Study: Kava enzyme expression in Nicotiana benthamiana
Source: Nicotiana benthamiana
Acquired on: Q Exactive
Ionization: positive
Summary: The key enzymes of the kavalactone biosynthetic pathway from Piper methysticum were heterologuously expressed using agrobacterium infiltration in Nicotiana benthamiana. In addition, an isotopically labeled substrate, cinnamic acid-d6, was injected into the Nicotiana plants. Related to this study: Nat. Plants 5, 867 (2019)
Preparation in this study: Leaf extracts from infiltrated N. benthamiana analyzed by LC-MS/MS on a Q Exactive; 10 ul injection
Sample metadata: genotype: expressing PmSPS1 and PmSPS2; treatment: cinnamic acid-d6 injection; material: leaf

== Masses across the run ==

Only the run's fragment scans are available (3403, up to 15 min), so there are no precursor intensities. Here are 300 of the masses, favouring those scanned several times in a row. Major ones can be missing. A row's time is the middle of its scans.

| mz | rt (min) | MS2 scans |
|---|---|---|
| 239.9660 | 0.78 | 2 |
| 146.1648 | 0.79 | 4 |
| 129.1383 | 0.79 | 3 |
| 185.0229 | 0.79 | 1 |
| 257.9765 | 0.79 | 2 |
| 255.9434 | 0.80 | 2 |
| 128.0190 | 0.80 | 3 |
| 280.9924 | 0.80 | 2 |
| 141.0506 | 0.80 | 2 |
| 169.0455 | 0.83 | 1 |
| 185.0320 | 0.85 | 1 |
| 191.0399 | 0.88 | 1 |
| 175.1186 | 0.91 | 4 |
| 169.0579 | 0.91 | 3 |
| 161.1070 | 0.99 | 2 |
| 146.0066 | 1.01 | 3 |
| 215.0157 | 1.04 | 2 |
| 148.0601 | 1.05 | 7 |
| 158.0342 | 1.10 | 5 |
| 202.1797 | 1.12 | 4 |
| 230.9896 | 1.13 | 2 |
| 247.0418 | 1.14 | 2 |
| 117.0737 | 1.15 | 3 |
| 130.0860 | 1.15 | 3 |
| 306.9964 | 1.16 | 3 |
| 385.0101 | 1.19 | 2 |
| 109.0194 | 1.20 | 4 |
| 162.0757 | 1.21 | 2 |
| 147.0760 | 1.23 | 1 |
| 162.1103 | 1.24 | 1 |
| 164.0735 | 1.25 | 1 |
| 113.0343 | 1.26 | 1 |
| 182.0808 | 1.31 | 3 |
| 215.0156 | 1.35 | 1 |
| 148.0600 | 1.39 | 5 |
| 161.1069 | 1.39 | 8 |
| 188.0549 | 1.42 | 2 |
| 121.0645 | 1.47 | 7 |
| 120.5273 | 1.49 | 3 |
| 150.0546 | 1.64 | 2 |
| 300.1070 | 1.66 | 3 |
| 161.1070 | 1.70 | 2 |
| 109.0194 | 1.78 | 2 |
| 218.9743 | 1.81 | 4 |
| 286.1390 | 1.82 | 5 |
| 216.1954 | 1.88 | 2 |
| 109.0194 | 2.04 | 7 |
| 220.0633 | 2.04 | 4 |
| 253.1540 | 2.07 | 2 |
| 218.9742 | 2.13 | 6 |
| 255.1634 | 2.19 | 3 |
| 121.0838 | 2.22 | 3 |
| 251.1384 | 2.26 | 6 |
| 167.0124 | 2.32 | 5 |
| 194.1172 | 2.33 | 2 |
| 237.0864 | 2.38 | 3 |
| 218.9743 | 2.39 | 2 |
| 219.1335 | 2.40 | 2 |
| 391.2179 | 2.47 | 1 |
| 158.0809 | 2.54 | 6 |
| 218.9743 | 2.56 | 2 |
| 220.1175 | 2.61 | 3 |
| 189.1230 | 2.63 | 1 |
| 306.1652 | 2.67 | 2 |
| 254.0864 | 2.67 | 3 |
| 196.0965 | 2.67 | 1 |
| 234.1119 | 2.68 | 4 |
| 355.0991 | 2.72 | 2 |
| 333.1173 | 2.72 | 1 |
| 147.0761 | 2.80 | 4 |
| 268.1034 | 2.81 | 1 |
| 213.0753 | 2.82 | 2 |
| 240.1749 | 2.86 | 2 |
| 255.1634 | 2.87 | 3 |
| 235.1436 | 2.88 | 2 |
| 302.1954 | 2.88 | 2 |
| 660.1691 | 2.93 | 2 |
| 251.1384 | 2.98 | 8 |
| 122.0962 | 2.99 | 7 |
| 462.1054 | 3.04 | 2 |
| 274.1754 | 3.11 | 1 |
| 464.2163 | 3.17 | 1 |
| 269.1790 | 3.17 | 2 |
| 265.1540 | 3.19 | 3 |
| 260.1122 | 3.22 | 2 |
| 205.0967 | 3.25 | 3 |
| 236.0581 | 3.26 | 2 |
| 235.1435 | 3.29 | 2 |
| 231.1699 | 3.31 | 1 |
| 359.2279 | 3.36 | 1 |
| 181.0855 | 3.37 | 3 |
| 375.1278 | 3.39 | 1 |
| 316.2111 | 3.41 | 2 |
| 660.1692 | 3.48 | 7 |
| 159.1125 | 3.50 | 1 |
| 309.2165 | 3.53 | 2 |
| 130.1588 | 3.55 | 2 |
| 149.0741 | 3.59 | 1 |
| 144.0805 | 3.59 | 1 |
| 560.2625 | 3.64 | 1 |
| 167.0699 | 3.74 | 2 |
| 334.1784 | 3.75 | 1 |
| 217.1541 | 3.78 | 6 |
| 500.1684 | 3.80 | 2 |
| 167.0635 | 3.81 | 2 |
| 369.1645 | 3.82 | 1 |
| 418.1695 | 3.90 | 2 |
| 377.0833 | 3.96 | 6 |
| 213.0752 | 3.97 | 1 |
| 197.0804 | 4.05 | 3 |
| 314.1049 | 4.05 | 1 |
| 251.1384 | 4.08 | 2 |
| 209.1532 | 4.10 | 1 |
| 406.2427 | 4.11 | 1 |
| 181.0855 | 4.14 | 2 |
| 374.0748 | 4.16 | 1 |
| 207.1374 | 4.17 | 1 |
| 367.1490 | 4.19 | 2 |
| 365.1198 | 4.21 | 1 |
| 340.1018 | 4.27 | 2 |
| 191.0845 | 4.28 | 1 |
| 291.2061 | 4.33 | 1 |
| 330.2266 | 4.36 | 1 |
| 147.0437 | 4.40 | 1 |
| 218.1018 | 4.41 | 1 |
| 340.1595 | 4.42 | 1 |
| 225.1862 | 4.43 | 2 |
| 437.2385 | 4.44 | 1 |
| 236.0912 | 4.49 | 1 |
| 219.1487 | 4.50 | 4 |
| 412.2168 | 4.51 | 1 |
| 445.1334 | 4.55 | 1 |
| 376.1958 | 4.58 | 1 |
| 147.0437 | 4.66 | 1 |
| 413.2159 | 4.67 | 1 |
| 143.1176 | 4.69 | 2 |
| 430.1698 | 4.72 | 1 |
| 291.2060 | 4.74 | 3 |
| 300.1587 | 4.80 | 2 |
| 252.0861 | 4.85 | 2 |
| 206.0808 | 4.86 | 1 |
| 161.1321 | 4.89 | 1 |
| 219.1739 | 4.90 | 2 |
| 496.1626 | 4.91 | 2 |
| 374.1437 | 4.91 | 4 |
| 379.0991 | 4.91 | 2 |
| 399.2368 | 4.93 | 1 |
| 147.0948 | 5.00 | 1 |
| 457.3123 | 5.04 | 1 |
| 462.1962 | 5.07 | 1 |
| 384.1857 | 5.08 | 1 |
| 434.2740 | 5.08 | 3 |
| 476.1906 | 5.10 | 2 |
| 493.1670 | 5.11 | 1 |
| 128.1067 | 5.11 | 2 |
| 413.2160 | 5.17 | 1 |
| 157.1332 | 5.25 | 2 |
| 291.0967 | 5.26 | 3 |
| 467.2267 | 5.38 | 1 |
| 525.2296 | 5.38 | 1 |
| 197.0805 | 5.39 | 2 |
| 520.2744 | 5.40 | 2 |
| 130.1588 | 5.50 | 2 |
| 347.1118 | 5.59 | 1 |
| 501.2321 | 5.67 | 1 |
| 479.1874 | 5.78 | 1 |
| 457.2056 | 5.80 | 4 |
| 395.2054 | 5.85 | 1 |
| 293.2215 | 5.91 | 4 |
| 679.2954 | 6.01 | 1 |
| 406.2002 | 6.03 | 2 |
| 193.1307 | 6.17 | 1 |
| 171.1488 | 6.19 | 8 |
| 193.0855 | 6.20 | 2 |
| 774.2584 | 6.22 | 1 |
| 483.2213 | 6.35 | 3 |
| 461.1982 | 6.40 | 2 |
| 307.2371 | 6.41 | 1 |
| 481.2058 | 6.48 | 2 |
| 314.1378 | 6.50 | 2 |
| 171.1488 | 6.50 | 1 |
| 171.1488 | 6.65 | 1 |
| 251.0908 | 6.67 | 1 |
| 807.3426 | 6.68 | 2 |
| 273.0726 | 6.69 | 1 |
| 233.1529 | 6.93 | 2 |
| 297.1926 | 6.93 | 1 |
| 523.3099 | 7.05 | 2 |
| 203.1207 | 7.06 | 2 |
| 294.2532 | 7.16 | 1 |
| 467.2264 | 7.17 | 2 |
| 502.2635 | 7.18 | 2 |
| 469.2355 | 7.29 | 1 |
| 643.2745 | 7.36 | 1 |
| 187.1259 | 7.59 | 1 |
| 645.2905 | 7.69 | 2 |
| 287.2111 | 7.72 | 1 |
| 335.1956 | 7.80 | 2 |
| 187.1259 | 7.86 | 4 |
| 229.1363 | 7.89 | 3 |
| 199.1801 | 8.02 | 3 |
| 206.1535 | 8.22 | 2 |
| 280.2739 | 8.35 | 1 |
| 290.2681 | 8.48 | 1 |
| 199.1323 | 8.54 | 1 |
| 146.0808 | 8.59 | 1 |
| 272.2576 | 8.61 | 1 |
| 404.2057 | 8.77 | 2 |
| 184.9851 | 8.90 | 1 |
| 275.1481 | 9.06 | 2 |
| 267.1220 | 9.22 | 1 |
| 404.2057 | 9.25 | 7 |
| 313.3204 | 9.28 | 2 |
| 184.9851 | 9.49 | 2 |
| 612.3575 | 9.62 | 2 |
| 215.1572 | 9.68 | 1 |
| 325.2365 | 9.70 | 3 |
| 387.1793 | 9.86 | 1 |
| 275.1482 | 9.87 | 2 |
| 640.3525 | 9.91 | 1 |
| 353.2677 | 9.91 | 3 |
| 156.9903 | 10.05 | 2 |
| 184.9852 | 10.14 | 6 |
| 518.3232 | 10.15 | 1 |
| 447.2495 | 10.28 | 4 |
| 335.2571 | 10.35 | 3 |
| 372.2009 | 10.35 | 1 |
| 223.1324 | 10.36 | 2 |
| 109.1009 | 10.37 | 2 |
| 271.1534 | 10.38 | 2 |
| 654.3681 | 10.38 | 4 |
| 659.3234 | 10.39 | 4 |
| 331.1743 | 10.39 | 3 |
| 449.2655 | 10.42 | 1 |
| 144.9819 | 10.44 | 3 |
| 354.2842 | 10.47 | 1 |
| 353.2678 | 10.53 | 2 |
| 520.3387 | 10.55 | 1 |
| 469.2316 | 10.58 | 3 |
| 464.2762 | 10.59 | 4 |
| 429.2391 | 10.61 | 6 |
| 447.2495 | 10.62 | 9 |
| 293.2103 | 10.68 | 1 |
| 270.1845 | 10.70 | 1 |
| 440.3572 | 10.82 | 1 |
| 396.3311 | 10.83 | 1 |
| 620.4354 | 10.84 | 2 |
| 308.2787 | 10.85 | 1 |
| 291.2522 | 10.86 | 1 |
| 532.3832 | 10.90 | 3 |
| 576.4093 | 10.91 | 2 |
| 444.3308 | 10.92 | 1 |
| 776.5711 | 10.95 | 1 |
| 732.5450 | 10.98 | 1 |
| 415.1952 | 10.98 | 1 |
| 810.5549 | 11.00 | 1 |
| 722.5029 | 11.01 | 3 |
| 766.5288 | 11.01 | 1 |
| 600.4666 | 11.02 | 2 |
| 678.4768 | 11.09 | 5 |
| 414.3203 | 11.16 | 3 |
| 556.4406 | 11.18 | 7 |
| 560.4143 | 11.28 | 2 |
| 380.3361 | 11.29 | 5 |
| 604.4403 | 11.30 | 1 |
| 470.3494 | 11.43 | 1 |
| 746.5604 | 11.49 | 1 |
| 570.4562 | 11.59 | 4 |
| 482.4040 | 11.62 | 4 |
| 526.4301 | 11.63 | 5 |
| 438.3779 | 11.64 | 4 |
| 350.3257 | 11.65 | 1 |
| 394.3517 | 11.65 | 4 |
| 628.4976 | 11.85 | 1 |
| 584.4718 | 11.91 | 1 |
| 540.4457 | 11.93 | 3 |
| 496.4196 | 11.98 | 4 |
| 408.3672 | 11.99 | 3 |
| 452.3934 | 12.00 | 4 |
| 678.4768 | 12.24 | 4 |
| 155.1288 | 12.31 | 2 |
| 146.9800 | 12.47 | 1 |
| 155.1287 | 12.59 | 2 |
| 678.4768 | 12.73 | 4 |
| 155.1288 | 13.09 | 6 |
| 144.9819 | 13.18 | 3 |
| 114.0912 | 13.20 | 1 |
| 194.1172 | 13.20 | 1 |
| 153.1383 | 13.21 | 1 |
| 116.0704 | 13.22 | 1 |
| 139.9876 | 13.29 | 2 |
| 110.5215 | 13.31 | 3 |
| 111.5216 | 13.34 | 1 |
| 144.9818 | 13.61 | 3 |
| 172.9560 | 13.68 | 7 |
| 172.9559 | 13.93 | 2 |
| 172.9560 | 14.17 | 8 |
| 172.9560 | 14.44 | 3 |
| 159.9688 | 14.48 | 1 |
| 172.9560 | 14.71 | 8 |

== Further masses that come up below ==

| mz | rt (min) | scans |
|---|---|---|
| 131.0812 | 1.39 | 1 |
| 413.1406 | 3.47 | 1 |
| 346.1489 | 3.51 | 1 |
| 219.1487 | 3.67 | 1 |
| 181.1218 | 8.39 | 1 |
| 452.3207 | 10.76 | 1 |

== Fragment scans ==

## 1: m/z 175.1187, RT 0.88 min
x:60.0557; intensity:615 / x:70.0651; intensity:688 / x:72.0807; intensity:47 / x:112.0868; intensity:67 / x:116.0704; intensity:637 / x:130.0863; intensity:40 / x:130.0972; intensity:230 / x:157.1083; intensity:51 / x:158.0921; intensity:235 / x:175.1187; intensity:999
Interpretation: Level 2: Arginine | C6H14N4O2 | [M+H]+ | N=C(N)NCCCC(N)C(=O)O

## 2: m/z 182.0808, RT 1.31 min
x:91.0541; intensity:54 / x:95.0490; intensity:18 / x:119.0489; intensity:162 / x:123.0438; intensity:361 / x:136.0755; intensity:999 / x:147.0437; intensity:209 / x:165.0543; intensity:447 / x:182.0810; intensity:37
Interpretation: Putatively Tyrosine (C9H11NO3, [M+H]+): NC(Cc1ccc(O)cc1)C(=O)O Stereochemistry is not determined.

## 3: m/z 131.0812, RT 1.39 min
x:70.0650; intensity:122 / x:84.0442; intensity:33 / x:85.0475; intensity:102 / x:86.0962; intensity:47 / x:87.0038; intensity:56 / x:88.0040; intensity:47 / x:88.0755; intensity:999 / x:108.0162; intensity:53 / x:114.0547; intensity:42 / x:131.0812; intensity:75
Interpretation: Neutral losses: HNCO to 88.0755. Fragments: 114.0547 C5H8NO2+, 88.0755 C4H10NO+, 70.0650 C4H8N+. Likely morpholine-4-carboxamide, NC(=O)N1CCOCC1 (C5H10N2O2, [M+H]+). Estimated probability 0.74.
Structure candidates for C5H10N2O2 [M+H]+, most likely first:
morpholine-4-carboxamide, NC(=O)N1CCOCC1 0.74
4-(hydroxymethyl)-5-methylimidazolidin-2-one, CC1NC(=O)NC1CO 0.03
none of these 0.23

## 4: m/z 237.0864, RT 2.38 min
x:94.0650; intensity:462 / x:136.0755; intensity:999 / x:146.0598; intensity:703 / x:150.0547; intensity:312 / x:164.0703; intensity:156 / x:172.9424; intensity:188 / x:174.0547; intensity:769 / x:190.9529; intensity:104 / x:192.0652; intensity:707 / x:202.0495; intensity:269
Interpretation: Peaks explained: 174.0547 C10H8NO2+, 136.0755 C8H10NO+. [M+H]+, C11H12N2O4, NC(CC(=O)c1ccccc1NC=O)C(=O)O, Formylkynurenine [level 2]

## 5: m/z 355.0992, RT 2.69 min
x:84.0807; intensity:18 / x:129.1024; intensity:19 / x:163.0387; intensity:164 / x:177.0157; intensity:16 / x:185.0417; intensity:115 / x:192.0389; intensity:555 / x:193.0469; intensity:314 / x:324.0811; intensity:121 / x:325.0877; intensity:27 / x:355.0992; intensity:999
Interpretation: Neutral losses: C6H10O5 to 193.0469. Tentatively Leonuriside A, COc1cc(O)cc(OC)c1OC1OC(CO)C(O)C(O)C1O or a related isomer (C14H20O9, [M+Na]+). Estimated probability 0.52. Class: Organooxygen compounds.
Structure candidates for C14H20O9 [M+Na]+, most likely first:
Leonuriside A, COc1cc(O)cc(OC)c1OC1OC(CO)C(O)C(O)C1O 0.32
Koaburaside, COc1cc(OC2OC(CO)C(O)C(O)C2O)cc(OC)c1O 0.16
none of these 0.52

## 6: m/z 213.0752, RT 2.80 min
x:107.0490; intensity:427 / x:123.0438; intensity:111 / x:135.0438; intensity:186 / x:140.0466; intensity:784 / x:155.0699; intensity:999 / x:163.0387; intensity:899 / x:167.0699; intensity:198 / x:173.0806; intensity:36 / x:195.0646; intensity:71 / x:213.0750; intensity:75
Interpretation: Neutral losses: CH2O2 to 167.0699. Tentatively Danielone, COc1cc(C(=O)CO)cc(OC)c1O or a related isomer (C10H12O5, [M+H]+). Estimated probability 0.53.
Structure candidates for C10H12O5 [M+H]+, most likely first:
Danielone, COc1cc(C(=O)CO)cc(OC)c1O 0.44
none of these 0.56

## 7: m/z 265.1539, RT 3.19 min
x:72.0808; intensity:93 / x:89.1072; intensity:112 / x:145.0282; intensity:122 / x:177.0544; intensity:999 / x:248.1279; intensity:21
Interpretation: Assigned ions: 177.0544 C10H9O3+, 145.0282 C9H5O2+, 89.1072 C4H13N2+, 72.0808 C4H10N+. Putatively Feruloylputrescine (C14H20N2O3, [M+H]+): COc1cc(C=CC(=O)NCCCCN)ccc1O

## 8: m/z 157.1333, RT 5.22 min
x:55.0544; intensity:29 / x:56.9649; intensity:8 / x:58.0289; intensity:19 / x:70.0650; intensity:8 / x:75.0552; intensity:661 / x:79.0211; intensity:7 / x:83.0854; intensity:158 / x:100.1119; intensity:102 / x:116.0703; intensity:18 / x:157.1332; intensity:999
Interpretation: [M+H]+ of C8H16N2O; best candidate, uncertain: 1-cyclohexyl-3-methylurea, CNC(=O)NC1CCCCC1. Estimated probability 0.61.
Structure candidates for C8H16N2O [M+H]+, most likely first:
1-cyclohexyl-3-methylurea, CNC(=O)NC1CCCCC1 0.61
none of these 0.39

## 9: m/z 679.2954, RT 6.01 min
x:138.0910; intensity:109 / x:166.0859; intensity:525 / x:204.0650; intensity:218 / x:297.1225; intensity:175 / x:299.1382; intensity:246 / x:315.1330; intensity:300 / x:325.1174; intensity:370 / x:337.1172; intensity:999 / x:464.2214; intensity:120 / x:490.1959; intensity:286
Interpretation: Assigned product ions: 337.1172 C19H17N2O4+, 325.1174 C18H17N2O4+, 315.1330 C17H19N2O4+, 166.0859 C9H12NO2+. [M+H]+ of C35H42N4O10; best candidate, uncertain: Hv-NCC-1, COC(=O)C1C(=O)c2c([nH]c(Cc3[nH]c(C=O)c(C)c3CCO)c2C)C1c1[nH]c(CC2NC(=O)C(C(O)CO)=C2C)c(C)c1CCC(=O)O. Estimated probability 0.56.
Structure candidates for C35H42N4O10 [M+H]+, most likely first:
Hv-NCC-1, COC(=O)C1C(=O)c2c([nH]c(Cc3[nH]c(C=O)c(C)c3CCO)c2C)C1c1[nH]c(CC2NC(=O)C(C(O)CO)=C2C)c(C)c1CCC(=O)O 0.56
none of these 0.44

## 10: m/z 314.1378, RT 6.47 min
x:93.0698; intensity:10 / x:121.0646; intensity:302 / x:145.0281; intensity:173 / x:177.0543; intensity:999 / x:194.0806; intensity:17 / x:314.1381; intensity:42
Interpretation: Peaks explained: 194.0806 C10H12NO3+, 177.0543 C10H9O3+, 145.0281 C9H5O2+, 121.0646 C8H9O+. C18H19NO4, seen as [M+H]+. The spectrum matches feruloyltyramine, COc1cc(C=CC(=O)NCCc2ccc(O)cc2)ccc1O (MSI level 2).

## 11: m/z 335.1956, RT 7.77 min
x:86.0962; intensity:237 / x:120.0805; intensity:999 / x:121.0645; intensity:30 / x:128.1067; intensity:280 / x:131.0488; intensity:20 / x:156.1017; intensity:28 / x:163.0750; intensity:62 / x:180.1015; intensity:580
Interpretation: Tentatively COC(=O)C(Cc1ccccc1)NC(=O)C(CC(C)C)NC(C)=O or a related isomer (C18H26N2O4, [M+H]+). Estimated probability 0.63.

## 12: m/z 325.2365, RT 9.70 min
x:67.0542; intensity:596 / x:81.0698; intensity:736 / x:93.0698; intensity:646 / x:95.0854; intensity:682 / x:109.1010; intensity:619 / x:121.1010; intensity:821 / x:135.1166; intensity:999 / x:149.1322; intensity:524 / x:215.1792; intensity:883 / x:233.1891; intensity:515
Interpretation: Likely the lipid MG 16:3 (C19H32O4, [M+H]+). Estimated probability 0.87.

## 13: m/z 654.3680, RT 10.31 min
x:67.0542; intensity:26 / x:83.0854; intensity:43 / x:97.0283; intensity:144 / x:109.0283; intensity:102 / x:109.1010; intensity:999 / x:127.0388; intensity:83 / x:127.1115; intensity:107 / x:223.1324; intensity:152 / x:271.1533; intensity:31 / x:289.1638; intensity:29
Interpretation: Tentatively CCC(C)CCCC(=O)OC1C(OC2(CO)OC(COC(C)=O)C(O)C2O)OC(CO)C(O)C1OC(=O)CCCC(C)CC or a related isomer (C30H52O14, [M+NH4]+). Estimated probability 0.52.
Structure candidates for C30H52O14 [M+NH4]+, most likely first:
CCC(C)CCCC(=O)OC1C(OC2(CO)OC(COC(C)=O)C(O)C2O)OC(CO)C(O)C1OC(=O)CCCC(C)CC 0.13
none of these 0.87

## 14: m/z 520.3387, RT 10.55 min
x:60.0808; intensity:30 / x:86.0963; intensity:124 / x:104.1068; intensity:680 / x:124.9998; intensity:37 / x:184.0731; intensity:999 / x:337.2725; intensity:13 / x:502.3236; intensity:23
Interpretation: Fragment formulas: 184.0731 C5H15NO4P+, 104.1068 C5H14NO+, 86.0963 C5H12N+. Lipid: LPC 18:2 (C26H50NO7P, [M+H]+). Double-bond position and branching are not determined.

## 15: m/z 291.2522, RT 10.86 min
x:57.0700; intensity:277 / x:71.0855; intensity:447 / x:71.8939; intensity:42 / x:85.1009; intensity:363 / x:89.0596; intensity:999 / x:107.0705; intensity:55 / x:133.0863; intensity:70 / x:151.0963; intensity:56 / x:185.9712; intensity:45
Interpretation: Tentatively 2-[2-(2-decoxyethoxy)ethoxy]ethanol, CCCCCCCCCCOCCOCCOCCO or a related isomer (C16H34O4, [M+H]+). Estimated probability 0.54.

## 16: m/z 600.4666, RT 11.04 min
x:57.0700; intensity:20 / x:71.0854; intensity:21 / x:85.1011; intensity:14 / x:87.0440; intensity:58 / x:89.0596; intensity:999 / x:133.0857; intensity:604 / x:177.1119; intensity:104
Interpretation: [M+NH4]+ of C30H62O10; probably Polidocanol, CCCCCCCCCCCCOCCOCCOCCOCCOCCOCCOCCOCCOCCO or a near isomer. Estimated probability 0.88.

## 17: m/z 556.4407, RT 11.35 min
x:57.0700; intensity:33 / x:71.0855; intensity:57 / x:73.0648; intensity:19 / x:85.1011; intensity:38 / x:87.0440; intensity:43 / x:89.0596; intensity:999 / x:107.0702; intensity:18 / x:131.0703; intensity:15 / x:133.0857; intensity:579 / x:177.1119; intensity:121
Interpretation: [M+NH4]+ of C28H58O9; probably Octaethylene glycol monododecyl ether, CCCCCCCCCCCCOCCOCCOCCOCCOCCOCCOCCOCCO or a near isomer. Estimated probability 0.73.

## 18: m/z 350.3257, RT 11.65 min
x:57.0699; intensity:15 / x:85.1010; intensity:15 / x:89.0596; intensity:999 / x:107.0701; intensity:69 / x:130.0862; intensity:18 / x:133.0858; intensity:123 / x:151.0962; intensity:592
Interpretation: Tentatively 2-[2-(2-tridecoxyethoxy)ethoxy]ethanol, CCCCCCCCCCCCCOCCOCCOCCO or a related isomer (C19H40O4, [M+NH4]+). Estimated probability 0.66.

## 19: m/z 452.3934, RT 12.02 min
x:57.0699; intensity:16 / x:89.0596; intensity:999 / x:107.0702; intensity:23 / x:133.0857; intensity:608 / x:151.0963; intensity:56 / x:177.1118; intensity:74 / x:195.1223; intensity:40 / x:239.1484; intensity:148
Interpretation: Fragment formulas: 239.1484 C10H23O6+, 151.0963 C6H15O4+. [M+NH4]+ of C24H50O6; probably CCCCCCCCCCCCCCOCCOCCOCCOCCOCCO or a near isomer. Estimated probability 0.74.

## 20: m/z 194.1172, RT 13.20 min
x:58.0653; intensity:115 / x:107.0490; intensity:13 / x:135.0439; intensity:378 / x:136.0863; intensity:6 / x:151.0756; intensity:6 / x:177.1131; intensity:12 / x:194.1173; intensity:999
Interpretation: Neutral losses: C3H9N to 135.0439. [M]+ of C11H16NO2; best candidate, uncertain: (4-carboxyphenyl)methyl-trimethylazanium, C[N+](C)(C)Cc1ccc(C(=O)O)cc1. Estimated probability 0.58.
Structure candidates for C11H16NO2 [M]+, most likely first:
(4-carboxyphenyl)methyl-trimethylazanium, C[N+](C)(C)Cc1ccc(C(=O)O)cc1 0.58
(3-carboxyphenyl)methyl-trimethylazanium, C[N+](C)(C)Cc1cccc(C(=O)O)c1 0.06
none of these 0.36

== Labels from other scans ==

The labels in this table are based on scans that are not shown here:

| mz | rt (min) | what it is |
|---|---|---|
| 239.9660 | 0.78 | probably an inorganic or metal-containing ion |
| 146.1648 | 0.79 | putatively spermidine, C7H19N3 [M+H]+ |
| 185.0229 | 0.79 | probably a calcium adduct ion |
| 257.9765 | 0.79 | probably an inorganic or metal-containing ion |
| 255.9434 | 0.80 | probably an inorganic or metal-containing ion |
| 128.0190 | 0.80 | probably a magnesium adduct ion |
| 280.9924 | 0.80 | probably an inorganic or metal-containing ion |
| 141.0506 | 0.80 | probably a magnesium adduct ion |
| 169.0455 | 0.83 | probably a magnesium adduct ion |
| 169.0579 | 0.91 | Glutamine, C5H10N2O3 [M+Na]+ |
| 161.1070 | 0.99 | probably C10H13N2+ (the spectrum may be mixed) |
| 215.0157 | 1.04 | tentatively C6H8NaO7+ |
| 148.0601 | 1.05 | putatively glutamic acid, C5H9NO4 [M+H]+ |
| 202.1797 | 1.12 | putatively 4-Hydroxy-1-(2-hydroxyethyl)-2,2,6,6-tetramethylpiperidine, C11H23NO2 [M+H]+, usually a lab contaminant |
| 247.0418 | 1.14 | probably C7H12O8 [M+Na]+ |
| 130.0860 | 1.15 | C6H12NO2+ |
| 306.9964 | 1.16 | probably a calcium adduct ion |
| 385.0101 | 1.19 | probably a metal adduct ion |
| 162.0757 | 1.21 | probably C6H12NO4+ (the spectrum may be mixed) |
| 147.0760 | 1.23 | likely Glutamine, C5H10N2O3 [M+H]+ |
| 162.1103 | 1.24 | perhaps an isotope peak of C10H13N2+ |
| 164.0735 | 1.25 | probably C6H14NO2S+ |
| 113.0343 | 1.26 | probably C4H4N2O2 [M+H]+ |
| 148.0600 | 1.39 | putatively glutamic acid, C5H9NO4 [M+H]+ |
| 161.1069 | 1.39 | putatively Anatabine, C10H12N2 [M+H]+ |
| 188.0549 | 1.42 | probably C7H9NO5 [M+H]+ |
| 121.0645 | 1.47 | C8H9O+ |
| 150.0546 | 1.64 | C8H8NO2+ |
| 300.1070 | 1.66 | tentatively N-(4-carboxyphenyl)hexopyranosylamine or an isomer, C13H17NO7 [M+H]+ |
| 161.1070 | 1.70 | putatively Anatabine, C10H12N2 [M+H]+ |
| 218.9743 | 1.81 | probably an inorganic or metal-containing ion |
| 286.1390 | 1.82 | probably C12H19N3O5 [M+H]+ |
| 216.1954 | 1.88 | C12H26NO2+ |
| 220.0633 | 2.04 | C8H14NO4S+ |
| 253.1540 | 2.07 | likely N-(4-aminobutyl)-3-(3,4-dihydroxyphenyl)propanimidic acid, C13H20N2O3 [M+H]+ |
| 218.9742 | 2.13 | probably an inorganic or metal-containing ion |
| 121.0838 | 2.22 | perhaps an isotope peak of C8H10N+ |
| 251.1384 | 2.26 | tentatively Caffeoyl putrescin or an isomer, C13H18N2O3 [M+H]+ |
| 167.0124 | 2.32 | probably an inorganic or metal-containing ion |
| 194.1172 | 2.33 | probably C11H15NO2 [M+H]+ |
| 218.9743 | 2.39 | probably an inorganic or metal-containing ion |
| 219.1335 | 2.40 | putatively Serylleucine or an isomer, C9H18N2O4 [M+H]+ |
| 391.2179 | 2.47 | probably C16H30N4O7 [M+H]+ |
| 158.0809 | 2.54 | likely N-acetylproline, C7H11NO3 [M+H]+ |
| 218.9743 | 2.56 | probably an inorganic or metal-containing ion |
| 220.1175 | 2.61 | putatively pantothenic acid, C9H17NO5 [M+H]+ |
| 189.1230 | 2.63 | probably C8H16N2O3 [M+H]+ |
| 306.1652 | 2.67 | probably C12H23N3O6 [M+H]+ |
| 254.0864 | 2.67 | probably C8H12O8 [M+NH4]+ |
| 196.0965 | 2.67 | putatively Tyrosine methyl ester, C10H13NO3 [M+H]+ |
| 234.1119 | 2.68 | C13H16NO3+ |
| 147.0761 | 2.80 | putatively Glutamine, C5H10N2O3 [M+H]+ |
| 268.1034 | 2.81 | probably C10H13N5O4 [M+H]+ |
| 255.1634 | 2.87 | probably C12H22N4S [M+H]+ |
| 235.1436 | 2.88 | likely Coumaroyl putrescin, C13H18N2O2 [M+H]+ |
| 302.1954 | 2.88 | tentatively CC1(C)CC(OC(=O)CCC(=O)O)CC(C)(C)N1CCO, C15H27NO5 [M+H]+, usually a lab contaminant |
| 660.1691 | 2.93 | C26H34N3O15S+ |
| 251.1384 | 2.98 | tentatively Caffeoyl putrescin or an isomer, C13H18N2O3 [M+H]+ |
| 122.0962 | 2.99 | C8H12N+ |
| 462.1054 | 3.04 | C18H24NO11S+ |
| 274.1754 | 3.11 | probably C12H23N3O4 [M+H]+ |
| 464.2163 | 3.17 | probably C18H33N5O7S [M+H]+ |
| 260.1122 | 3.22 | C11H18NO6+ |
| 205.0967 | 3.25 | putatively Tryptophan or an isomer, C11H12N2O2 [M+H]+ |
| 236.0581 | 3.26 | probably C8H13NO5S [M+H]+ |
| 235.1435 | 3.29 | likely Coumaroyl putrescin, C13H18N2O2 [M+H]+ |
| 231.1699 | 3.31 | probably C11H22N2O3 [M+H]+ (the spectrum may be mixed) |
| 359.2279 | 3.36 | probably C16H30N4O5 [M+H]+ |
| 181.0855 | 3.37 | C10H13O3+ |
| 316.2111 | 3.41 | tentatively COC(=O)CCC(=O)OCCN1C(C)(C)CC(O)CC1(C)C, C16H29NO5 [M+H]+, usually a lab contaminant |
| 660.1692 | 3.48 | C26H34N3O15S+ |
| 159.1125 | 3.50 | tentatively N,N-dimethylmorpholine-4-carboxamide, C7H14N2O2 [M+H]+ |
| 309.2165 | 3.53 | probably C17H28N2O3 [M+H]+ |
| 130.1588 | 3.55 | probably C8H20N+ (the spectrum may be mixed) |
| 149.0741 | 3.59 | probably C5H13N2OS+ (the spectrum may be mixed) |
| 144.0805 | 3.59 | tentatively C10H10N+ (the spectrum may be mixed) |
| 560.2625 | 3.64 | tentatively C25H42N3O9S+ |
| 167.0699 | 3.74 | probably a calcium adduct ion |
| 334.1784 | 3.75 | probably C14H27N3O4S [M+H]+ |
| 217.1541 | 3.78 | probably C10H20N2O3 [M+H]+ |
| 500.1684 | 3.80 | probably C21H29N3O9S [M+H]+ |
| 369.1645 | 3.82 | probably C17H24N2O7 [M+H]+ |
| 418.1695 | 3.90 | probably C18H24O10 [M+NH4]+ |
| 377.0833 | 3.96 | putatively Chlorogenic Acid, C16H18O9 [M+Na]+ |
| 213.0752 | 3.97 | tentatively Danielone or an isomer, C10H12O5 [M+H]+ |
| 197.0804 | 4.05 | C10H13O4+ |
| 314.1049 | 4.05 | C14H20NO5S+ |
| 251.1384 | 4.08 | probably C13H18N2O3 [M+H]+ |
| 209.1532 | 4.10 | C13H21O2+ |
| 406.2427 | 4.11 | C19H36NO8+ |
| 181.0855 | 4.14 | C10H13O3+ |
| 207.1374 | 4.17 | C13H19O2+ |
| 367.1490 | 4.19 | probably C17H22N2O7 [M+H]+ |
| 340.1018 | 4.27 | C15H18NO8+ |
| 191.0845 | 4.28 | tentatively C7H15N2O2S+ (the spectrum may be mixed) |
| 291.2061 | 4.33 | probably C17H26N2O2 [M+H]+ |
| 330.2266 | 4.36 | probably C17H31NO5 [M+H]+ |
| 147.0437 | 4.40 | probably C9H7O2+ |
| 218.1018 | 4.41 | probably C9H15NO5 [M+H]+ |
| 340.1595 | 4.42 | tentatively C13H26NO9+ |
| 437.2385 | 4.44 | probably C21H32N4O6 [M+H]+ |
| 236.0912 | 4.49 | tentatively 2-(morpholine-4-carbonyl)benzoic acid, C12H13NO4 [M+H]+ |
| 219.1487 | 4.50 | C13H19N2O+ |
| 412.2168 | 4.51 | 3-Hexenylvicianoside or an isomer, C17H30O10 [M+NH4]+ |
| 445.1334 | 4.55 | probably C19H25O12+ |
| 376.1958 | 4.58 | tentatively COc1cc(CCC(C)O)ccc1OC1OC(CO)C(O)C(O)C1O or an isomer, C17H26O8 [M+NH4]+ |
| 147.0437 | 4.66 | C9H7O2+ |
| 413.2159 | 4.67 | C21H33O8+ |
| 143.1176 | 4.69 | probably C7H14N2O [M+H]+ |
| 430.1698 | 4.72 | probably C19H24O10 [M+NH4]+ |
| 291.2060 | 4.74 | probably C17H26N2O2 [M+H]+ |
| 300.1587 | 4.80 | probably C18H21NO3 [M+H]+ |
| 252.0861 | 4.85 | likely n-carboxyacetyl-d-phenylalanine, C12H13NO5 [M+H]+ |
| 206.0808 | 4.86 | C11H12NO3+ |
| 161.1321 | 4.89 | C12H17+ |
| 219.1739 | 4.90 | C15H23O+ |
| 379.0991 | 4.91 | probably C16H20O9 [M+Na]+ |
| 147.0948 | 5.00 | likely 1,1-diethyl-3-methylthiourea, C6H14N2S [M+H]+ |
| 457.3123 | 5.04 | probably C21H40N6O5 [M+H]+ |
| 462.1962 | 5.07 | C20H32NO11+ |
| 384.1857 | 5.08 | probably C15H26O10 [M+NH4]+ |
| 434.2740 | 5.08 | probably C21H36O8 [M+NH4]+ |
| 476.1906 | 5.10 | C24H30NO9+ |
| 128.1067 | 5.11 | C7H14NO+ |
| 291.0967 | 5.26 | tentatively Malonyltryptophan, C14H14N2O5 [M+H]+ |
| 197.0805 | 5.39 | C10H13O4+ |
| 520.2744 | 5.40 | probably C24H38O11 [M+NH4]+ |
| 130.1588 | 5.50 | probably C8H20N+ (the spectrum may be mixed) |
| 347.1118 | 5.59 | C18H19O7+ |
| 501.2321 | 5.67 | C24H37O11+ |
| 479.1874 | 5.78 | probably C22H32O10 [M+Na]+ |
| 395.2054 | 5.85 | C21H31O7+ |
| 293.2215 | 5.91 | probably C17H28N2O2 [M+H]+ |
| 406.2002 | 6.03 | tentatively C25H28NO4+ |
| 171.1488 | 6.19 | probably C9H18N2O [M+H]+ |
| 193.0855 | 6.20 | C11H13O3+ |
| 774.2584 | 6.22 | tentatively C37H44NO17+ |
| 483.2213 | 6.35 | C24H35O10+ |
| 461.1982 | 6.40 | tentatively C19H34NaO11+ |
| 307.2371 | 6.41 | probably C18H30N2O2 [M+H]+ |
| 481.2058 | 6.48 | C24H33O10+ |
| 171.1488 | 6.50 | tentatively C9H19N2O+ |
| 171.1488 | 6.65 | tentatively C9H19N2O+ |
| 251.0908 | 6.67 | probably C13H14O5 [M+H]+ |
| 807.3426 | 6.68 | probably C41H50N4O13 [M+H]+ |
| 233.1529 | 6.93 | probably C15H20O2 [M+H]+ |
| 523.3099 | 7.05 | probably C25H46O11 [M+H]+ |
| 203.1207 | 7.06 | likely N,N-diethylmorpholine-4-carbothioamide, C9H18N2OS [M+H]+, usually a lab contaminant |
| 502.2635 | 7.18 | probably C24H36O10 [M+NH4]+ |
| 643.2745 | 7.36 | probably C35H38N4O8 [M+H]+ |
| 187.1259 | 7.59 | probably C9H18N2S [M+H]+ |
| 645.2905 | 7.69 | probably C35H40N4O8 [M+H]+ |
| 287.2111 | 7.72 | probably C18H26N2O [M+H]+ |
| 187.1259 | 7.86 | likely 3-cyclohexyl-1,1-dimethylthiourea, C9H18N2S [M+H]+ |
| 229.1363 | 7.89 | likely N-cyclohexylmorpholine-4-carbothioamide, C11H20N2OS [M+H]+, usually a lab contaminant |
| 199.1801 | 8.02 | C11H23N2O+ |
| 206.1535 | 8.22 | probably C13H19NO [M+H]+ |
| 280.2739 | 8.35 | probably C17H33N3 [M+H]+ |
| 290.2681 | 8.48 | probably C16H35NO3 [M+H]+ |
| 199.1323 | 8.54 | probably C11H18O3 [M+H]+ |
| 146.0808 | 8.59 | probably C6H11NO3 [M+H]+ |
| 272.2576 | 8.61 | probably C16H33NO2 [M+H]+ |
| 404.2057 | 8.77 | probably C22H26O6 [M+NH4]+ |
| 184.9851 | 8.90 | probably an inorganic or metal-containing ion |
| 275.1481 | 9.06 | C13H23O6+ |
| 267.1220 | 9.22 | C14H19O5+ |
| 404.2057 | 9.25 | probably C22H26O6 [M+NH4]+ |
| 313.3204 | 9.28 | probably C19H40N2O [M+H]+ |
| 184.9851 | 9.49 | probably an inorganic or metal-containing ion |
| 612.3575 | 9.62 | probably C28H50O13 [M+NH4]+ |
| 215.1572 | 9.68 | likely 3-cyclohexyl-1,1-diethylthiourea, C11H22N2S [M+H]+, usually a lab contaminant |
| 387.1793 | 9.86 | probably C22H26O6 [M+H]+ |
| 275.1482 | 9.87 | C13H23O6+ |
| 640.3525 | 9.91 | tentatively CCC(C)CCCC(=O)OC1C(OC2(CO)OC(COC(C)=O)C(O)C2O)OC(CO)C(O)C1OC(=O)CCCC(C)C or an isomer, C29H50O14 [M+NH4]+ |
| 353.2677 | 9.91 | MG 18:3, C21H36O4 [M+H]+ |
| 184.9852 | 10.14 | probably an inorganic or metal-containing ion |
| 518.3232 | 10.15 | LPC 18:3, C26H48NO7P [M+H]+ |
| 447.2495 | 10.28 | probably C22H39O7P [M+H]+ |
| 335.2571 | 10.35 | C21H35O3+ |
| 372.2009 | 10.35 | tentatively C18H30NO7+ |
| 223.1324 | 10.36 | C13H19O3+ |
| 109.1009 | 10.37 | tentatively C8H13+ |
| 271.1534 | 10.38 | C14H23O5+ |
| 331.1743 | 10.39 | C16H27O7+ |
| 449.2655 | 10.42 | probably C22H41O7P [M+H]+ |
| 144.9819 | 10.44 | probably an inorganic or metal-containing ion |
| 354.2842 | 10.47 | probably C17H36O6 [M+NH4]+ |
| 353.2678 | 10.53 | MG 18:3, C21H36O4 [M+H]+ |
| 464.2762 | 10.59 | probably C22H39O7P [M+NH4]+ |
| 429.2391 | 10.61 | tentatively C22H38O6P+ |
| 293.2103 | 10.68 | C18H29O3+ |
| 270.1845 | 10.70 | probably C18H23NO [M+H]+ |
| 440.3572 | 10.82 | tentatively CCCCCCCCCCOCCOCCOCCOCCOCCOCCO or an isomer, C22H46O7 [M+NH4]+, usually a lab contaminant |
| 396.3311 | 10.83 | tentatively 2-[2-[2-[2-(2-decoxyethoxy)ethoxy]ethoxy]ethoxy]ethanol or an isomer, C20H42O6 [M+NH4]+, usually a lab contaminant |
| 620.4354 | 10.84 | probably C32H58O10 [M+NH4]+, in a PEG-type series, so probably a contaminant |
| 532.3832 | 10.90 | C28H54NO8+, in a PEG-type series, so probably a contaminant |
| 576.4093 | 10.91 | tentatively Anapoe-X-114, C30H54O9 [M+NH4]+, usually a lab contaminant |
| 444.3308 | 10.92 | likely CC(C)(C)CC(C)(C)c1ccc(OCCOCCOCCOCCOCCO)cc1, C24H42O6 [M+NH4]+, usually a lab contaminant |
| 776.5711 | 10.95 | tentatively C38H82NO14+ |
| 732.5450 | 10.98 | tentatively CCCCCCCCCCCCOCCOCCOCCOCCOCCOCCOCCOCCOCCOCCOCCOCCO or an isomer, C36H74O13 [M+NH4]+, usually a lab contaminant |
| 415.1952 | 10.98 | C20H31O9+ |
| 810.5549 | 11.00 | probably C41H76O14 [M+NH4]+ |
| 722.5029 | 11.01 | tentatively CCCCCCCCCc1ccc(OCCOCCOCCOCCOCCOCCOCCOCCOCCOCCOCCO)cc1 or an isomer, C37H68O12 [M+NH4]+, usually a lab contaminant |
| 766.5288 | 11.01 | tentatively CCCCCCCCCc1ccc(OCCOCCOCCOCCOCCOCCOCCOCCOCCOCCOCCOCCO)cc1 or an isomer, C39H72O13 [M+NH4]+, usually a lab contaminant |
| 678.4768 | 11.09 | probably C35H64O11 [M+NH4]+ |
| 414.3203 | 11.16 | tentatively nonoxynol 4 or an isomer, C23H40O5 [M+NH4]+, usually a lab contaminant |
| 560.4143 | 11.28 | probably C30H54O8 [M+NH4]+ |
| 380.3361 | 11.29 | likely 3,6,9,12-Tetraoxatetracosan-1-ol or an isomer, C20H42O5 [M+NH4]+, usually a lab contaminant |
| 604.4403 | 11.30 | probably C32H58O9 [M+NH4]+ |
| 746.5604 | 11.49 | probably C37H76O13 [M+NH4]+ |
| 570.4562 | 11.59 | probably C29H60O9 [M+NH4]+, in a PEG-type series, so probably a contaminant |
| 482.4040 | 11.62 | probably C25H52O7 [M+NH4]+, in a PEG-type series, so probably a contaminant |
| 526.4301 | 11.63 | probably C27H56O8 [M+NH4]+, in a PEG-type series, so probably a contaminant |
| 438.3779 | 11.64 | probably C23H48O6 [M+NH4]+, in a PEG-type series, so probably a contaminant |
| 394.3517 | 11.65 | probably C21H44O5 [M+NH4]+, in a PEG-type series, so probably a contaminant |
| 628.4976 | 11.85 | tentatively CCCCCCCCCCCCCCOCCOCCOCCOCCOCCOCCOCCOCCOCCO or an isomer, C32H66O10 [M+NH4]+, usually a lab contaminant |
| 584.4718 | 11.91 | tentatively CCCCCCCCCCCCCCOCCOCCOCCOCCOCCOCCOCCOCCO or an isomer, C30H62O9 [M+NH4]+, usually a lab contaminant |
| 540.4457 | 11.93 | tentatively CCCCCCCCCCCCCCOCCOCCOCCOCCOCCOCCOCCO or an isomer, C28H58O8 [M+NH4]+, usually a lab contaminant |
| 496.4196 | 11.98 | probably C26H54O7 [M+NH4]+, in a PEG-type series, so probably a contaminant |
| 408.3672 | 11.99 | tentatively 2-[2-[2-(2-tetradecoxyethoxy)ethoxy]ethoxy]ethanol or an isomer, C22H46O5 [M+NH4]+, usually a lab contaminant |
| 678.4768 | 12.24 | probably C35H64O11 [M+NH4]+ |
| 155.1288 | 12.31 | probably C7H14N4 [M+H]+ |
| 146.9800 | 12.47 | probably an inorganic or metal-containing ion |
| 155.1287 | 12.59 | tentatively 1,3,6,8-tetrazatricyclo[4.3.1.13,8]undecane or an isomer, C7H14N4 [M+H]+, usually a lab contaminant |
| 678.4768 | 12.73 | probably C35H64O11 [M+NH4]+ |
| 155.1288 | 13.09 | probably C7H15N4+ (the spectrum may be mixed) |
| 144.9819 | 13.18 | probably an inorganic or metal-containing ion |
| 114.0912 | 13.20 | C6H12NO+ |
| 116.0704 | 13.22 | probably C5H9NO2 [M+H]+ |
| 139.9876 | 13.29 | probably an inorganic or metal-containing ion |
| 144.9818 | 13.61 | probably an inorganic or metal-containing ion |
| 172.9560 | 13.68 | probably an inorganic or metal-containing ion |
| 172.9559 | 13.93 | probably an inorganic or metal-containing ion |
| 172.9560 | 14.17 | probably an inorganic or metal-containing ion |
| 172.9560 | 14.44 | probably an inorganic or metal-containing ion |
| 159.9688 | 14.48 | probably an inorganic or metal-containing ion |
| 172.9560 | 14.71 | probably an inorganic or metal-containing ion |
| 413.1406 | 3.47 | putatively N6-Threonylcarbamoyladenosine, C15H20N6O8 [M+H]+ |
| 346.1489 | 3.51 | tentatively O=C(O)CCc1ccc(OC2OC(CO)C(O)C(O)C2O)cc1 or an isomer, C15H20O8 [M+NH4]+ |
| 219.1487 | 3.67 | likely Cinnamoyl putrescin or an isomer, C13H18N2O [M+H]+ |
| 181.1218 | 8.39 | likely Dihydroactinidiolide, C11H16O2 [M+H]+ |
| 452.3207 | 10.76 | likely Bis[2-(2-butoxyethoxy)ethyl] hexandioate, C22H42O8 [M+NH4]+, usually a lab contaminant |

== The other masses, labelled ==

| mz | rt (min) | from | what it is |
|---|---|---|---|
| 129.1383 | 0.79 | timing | probably [M+H-NH3]+ of the molecule that gives 146.1648 (putatively spermidine) |
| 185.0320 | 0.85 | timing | probably [M+K]+ of the molecule that gives 169.0579 (Glutamine) |
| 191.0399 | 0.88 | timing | probably [M+2Na-H]+ of the molecule that gives 169.0579 (Glutamine) |
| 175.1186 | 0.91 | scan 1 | putatively Arginine, C6H14N4O2 [M+H]+ |
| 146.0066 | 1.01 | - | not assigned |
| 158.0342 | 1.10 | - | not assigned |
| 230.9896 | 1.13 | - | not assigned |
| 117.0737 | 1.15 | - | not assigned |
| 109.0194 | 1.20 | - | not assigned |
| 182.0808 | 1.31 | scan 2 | putatively Tyrosine, C9H11NO3 [M+H]+ |
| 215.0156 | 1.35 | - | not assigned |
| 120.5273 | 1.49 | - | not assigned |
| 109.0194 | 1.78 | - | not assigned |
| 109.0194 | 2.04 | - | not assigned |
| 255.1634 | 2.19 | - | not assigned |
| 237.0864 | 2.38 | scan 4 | putatively Formylkynurenine, C11H12N2O4 [M+H]+ |
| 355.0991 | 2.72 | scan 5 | tentatively Leonuriside A or an isomer, C14H20O9 [M+Na]+ |
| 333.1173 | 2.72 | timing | probably [M+H]+ of the molecule that gives 355.0991 (tentatively Leonuriside A or an isomer) |
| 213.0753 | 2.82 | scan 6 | tentatively Danielone or an isomer, C10H12O5 [M+H]+ |
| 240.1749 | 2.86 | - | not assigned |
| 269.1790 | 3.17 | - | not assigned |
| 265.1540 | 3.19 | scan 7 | putatively Feruloylputrescine, C14H20N2O3 [M+H]+ |
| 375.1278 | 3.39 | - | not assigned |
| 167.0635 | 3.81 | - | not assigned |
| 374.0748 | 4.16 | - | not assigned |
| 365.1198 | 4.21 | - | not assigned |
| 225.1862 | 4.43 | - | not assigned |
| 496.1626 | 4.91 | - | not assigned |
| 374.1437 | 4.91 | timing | probably [M+NH4]+ of the molecule that gives 379.0991 (C16H20O9) |
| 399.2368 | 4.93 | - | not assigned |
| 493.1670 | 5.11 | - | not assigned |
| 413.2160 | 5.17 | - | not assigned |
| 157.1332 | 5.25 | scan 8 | tentatively 1-cyclohexyl-3-methylurea, C8H16N2O [M+H]+, usually a lab contaminant |
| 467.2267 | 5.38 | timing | probably [M+H-2H2O]+ of the molecule that gives 520.2744 (C24H38O11) |
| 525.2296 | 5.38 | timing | probably [M+Na]+ of the molecule that gives 520.2744 (C24H38O11) |
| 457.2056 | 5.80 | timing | probably [M+H]+ of the molecule that gives 479.1874 (C22H32O10) |
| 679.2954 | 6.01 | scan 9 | tentatively Hv-NCC-1, C35H42N4O10 [M+H]+ |
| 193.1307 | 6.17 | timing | probably [M+Na]+ of the molecule that gives 171.1488 (C9H18N2O) |
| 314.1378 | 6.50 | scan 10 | putatively feruloyltyramine, C18H19NO4 [M+H]+ |
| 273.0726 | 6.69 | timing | probably [M+Na]+ of the molecule that gives 251.0908 (C13H14O5) |
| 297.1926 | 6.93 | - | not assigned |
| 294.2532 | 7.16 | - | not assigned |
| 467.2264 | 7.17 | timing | probably [M+H-H2O]+ of the molecule that gives 502.2635 (C24H36O10) |
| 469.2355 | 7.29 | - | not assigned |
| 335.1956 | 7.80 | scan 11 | tentatively COC(=O)C(Cc1ccccc1)NC(=O)C(CC(C)C)NC(C)=O or an isomer, C18H26N2O4 [M+H]+ |
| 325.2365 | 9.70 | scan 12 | likely MG 16:3, C19H32O4 [M+H]+ |
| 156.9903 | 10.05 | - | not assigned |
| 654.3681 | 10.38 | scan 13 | tentatively CCC(C)CCCC(=O)OC1C(OC2(CO)OC(COC(C)=O)C(O)C2O)OC(CO)C(O)C1OC(=O)CCCC(C)CC or an isomer, C30H52O14 [M+NH4]+ |
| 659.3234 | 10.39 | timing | probably [M+Na]+ of the molecule that gives 654.3681 (C30H52O14) |
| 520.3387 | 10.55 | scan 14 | LPC 18:2, C26H50NO7P [M+H]+ |
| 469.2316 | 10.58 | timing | probably [M+Na]+ of the molecule that gives 464.2762 (C22H39O7P) |
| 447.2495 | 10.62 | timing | probably [M+H]+ of the molecule that gives 464.2762 (C22H39O7P) |
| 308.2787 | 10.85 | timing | probably [M+NH4]+ of the molecule that gives 291.2522 (tentatively 2-[2-(2-decoxyethoxy)ethoxy]ethanol or an isomer), usually a lab contaminant |
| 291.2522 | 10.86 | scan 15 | tentatively 2-[2-(2-decoxyethoxy)ethoxy]ethanol or an isomer, C16H34O4 [M+H]+, usually a lab contaminant |
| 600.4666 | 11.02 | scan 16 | likely Polidocanol or an isomer, C30H62O10 [M+NH4]+, usually a lab contaminant |
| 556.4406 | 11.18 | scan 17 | likely Octaethylene glycol monododecyl ether or an isomer, C28H58O9 [M+NH4]+, usually a lab contaminant |
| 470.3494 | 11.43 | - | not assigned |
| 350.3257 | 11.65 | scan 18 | tentatively 2-[2-(2-tridecoxyethoxy)ethoxy]ethanol or an isomer, C19H40O4 [M+NH4]+, usually a lab contaminant |
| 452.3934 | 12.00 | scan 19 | likely CCCCCCCCCCCCCCOCCOCCOCCOCCOCCO or an isomer, C24H50O6 [M+NH4]+, usually a lab contaminant |
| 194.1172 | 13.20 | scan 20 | tentatively (4-carboxyphenyl)methyl-trimethylazanium, C11H16NO2 [M]+, usually a lab contaminant |
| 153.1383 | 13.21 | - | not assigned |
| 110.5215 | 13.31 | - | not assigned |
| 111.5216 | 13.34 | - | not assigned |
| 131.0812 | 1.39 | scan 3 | likely morpholine-4-carboxamide, C5H10N2O2 [M+H]+ |

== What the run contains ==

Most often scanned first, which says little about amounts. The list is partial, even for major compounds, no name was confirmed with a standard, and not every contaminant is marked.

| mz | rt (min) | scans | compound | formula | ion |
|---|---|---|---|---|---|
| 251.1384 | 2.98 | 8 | tentatively Caffeoyl putrescin or an isomer | C13H18N2O3 | [M+H]+ |
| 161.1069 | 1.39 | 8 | putatively Anatabine | C10H12N2 | [M+H]+ |
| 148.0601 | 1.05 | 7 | putatively glutamic acid | C5H9NO4 | [M+H]+ |
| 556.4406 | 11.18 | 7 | likely Octaethylene glycol monododecyl ether or an isomer, usually a lab contaminant | C28H58O9 | [M+NH4]+ |
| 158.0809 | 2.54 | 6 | likely N-acetylproline | C7H11NO3 | [M+H]+ |
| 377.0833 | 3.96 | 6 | putatively Chlorogenic Acid | C16H18O9 | [M+Na]+ |
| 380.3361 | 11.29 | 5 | likely 3,6,9,12-Tetraoxatetracosan-1-ol or an isomer, usually a lab contaminant | C20H42O5 | [M+NH4]+ |
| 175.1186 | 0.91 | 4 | putatively Arginine | C6H14N4O2 | [M+H]+ |
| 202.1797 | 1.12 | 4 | putatively 4-Hydroxy-1-(2-hydroxyethyl)-2,2,6,6-tetramethylpiperidine, usually a lab contaminant | C11H23NO2 | [M+H]+ |
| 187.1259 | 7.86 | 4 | likely 3-cyclohexyl-1,1-dimethylthiourea | C9H18N2S | [M+H]+ |
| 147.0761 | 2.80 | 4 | putatively Glutamine | C5H10N2O3 | [M+H]+ |
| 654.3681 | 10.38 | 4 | tentatively CCC(C)CCCC(=O)OC1C(OC2(CO)OC(COC(C)=O)C(O)C2O)OC(CO)C(O)C1OC(=O)CCCC(C)CC or an isomer | C30H52O14 | [M+NH4]+ |
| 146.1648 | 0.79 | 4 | putatively spermidine | C7H19N3 | [M+H]+ |
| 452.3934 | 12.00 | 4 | likely CCCCCCCCCCCCCCOCCOCCOCCOCCOCCO or an isomer, usually a lab contaminant | C24H50O6 | [M+NH4]+ |
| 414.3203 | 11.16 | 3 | tentatively nonoxynol 4 or an isomer, usually a lab contaminant | C23H40O5 | [M+NH4]+ |
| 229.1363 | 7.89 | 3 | likely N-cyclohexylmorpholine-4-carbothioamide, usually a lab contaminant | C11H20N2OS | [M+H]+ |
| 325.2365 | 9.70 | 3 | likely MG 16:3 | C19H32O4 | [M+H]+ |
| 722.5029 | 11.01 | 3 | tentatively CCCCCCCCCc1ccc(OCCOCCOCCOCCOCCOCCOCCOCCOCCOCCOCCO)cc1 or an isomer, usually a lab contaminant | C37H68O12 | [M+NH4]+ |
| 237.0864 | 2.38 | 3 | putatively Formylkynurenine | C11H12N2O4 | [M+H]+ |
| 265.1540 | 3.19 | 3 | putatively Feruloylputrescine | C14H20N2O3 | [M+H]+ |
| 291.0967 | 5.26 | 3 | tentatively Malonyltryptophan | C14H14N2O5 | [M+H]+ |
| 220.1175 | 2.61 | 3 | putatively pantothenic acid | C9H17NO5 | [M+H]+ |
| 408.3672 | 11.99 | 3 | tentatively 2-[2-[2-(2-tetradecoxyethoxy)ethoxy]ethoxy]ethanol or an isomer, usually a lab contaminant | C22H46O5 | [M+NH4]+ |
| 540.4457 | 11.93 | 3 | tentatively CCCCCCCCCCCCCCOCCOCCOCCOCCOCCOCCOCCO or an isomer, usually a lab contaminant | C28H58O8 | [M+NH4]+ |
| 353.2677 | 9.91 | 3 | MG 18:3 | C21H36O4 | [M+H]+ |
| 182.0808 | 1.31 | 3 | putatively Tyrosine | C9H11NO3 | [M+H]+ |
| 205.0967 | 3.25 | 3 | putatively Tryptophan or an isomer | C11H12N2O2 | [M+H]+ |
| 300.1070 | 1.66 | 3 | tentatively N-(4-carboxyphenyl)hexopyranosylamine or an isomer | C13H17NO7 | [M+H]+ |
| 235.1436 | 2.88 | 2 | likely Coumaroyl putrescin | C13H18N2O2 | [M+H]+ |
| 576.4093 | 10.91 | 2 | tentatively Anapoe-X-114, usually a lab contaminant | C30H54O9 | [M+NH4]+ |
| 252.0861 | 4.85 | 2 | likely n-carboxyacetyl-d-phenylalanine | C12H13NO5 | [M+H]+ |
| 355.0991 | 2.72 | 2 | tentatively Leonuriside A or an isomer | C14H20O9 | [M+Na]+ |
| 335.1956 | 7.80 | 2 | tentatively COC(=O)C(Cc1ccccc1)NC(=O)C(CC(C)C)NC(C)=O or an isomer | C18H26N2O4 | [M+H]+ |
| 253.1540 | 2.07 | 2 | likely N-(4-aminobutyl)-3-(3,4-dihydroxyphenyl)propanimidic acid | C13H20N2O3 | [M+H]+ |
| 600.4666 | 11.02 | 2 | likely Polidocanol or an isomer, usually a lab contaminant | C30H62O10 | [M+NH4]+ |
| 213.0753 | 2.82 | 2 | tentatively Danielone or an isomer | C10H12O5 | [M+H]+ |
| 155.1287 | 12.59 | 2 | tentatively 1,3,6,8-tetrazatricyclo[4.3.1.13,8]undecane or an isomer, usually a lab contaminant | C7H14N4 | [M+H]+ |
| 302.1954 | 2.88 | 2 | tentatively CC1(C)CC(OC(=O)CCC(=O)O)CC(C)(C)N1CCO, usually a lab contaminant | C15H27NO5 | [M+H]+ |
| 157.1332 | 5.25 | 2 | tentatively 1-cyclohexyl-3-methylurea, usually a lab contaminant | C8H16N2O | [M+H]+ |
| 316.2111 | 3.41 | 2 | tentatively COC(=O)CCC(=O)OCCN1C(C)(C)CC(O)CC1(C)C, usually a lab contaminant | C16H29NO5 | [M+H]+ |
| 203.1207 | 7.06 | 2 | likely N,N-diethylmorpholine-4-carbothioamide, usually a lab contaminant | C9H18N2OS | [M+H]+ |
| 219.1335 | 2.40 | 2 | putatively Serylleucine or an isomer | C9H18N2O4 | [M+H]+ |
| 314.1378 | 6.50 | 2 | putatively feruloyltyramine | C18H19NO4 | [M+H]+ |
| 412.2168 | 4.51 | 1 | 3-Hexenylvicianoside or an isomer | C17H30O10 | [M+NH4]+ |
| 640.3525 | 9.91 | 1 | tentatively CCC(C)CCCC(=O)OC1C(OC2(CO)OC(COC(C)=O)C(O)C2O)OC(CO)C(O)C1OC(=O)CCCC(C)C or an isomer | C29H50O14 | [M+NH4]+ |
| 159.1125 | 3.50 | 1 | tentatively N,N-dimethylmorpholine-4-carboxamide | C7H14N2O2 | [M+H]+ |
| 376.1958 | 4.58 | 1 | tentatively COc1cc(CCC(C)O)ccc1OC1OC(CO)C(O)C(O)C1O or an isomer | C17H26O8 | [M+NH4]+ |
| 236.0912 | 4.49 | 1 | tentatively 2-(morpholine-4-carbonyl)benzoic acid | C12H13NO4 | [M+H]+ |
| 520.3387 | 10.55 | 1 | LPC 18:2 | C26H50NO7P | [M+H]+ |
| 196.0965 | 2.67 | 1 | putatively Tyrosine methyl ester | C10H13NO3 | [M+H]+ |
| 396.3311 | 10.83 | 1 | tentatively 2-[2-[2-[2-(2-decoxyethoxy)ethoxy]ethoxy]ethoxy]ethanol or an isomer, usually a lab contaminant | C20H42O6 | [M+NH4]+ |
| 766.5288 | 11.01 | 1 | tentatively CCCCCCCCCc1ccc(OCCOCCOCCOCCOCCOCCOCCOCCOCCOCCOCCOCCO)cc1 or an isomer, usually a lab contaminant | C39H72O13 | [M+NH4]+ |
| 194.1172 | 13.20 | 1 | tentatively (4-carboxyphenyl)methyl-trimethylazanium, usually a lab contaminant | C11H16NO2 | [M]+ |
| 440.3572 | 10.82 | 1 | tentatively CCCCCCCCCCOCCOCCOCCOCCOCCOCCO or an isomer, usually a lab contaminant | C22H46O7 | [M+NH4]+ |
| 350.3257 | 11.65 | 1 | tentatively 2-[2-(2-tridecoxyethoxy)ethoxy]ethanol or an isomer, usually a lab contaminant | C19H40O4 | [M+NH4]+ |
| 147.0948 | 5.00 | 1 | likely 1,1-diethyl-3-methylthiourea | C6H14N2S | [M+H]+ |
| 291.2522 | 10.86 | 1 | tentatively 2-[2-(2-decoxyethoxy)ethoxy]ethanol or an isomer, usually a lab contaminant | C16H34O4 | [M+H]+ |
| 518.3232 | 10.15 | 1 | LPC 18:3 | C26H48NO7P | [M+H]+ |
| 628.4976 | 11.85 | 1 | tentatively CCCCCCCCCCCCCCOCCOCCOCCOCCOCCOCCOCCOCCOCCO or an isomer, usually a lab contaminant | C32H66O10 | [M+NH4]+ |
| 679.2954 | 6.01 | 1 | tentatively Hv-NCC-1 | C35H42N4O10 | [M+H]+ |
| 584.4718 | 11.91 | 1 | tentatively CCCCCCCCCCCCCCOCCOCCOCCOCCOCCOCCOCCOCCO or an isomer, usually a lab contaminant | C30H62O9 | [M+NH4]+ |
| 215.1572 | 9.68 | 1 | likely 3-cyclohexyl-1,1-diethylthiourea, usually a lab contaminant | C11H22N2S | [M+H]+ |
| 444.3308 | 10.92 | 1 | likely CC(C)(C)CC(C)(C)c1ccc(OCCOCCOCCOCCOCCO)cc1, usually a lab contaminant | C24H42O6 | [M+NH4]+ |
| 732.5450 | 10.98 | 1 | tentatively CCCCCCCCCCCCOCCOCCOCCOCCOCCOCCOCCOCCOCCOCCOCCOCCO or an isomer, usually a lab contaminant | C36H74O13 | [M+NH4]+ |
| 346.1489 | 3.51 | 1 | tentatively O=C(O)CCc1ccc(OC2OC(CO)C(O)C(O)C2O)cc1 or an isomer | C15H20O8 | [M+NH4]+ |
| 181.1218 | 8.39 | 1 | likely Dihydroactinidiolide | C11H16O2 | [M+H]+ |
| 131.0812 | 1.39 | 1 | likely morpholine-4-carboxamide | C5H10N2O2 | [M+H]+ |
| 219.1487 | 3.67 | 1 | likely Cinnamoyl putrescin or an isomer | C13H18N2O | [M+H]+ |
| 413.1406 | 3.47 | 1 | putatively N6-Threonylcarbamoyladenosine | C15H20N6O8 | [M+H]+ |
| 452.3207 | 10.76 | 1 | likely Bis[2-(2-butoxyethoxy)ethyl] hexandioate, usually a lab contaminant | C22H42O8 | [M+NH4]+ |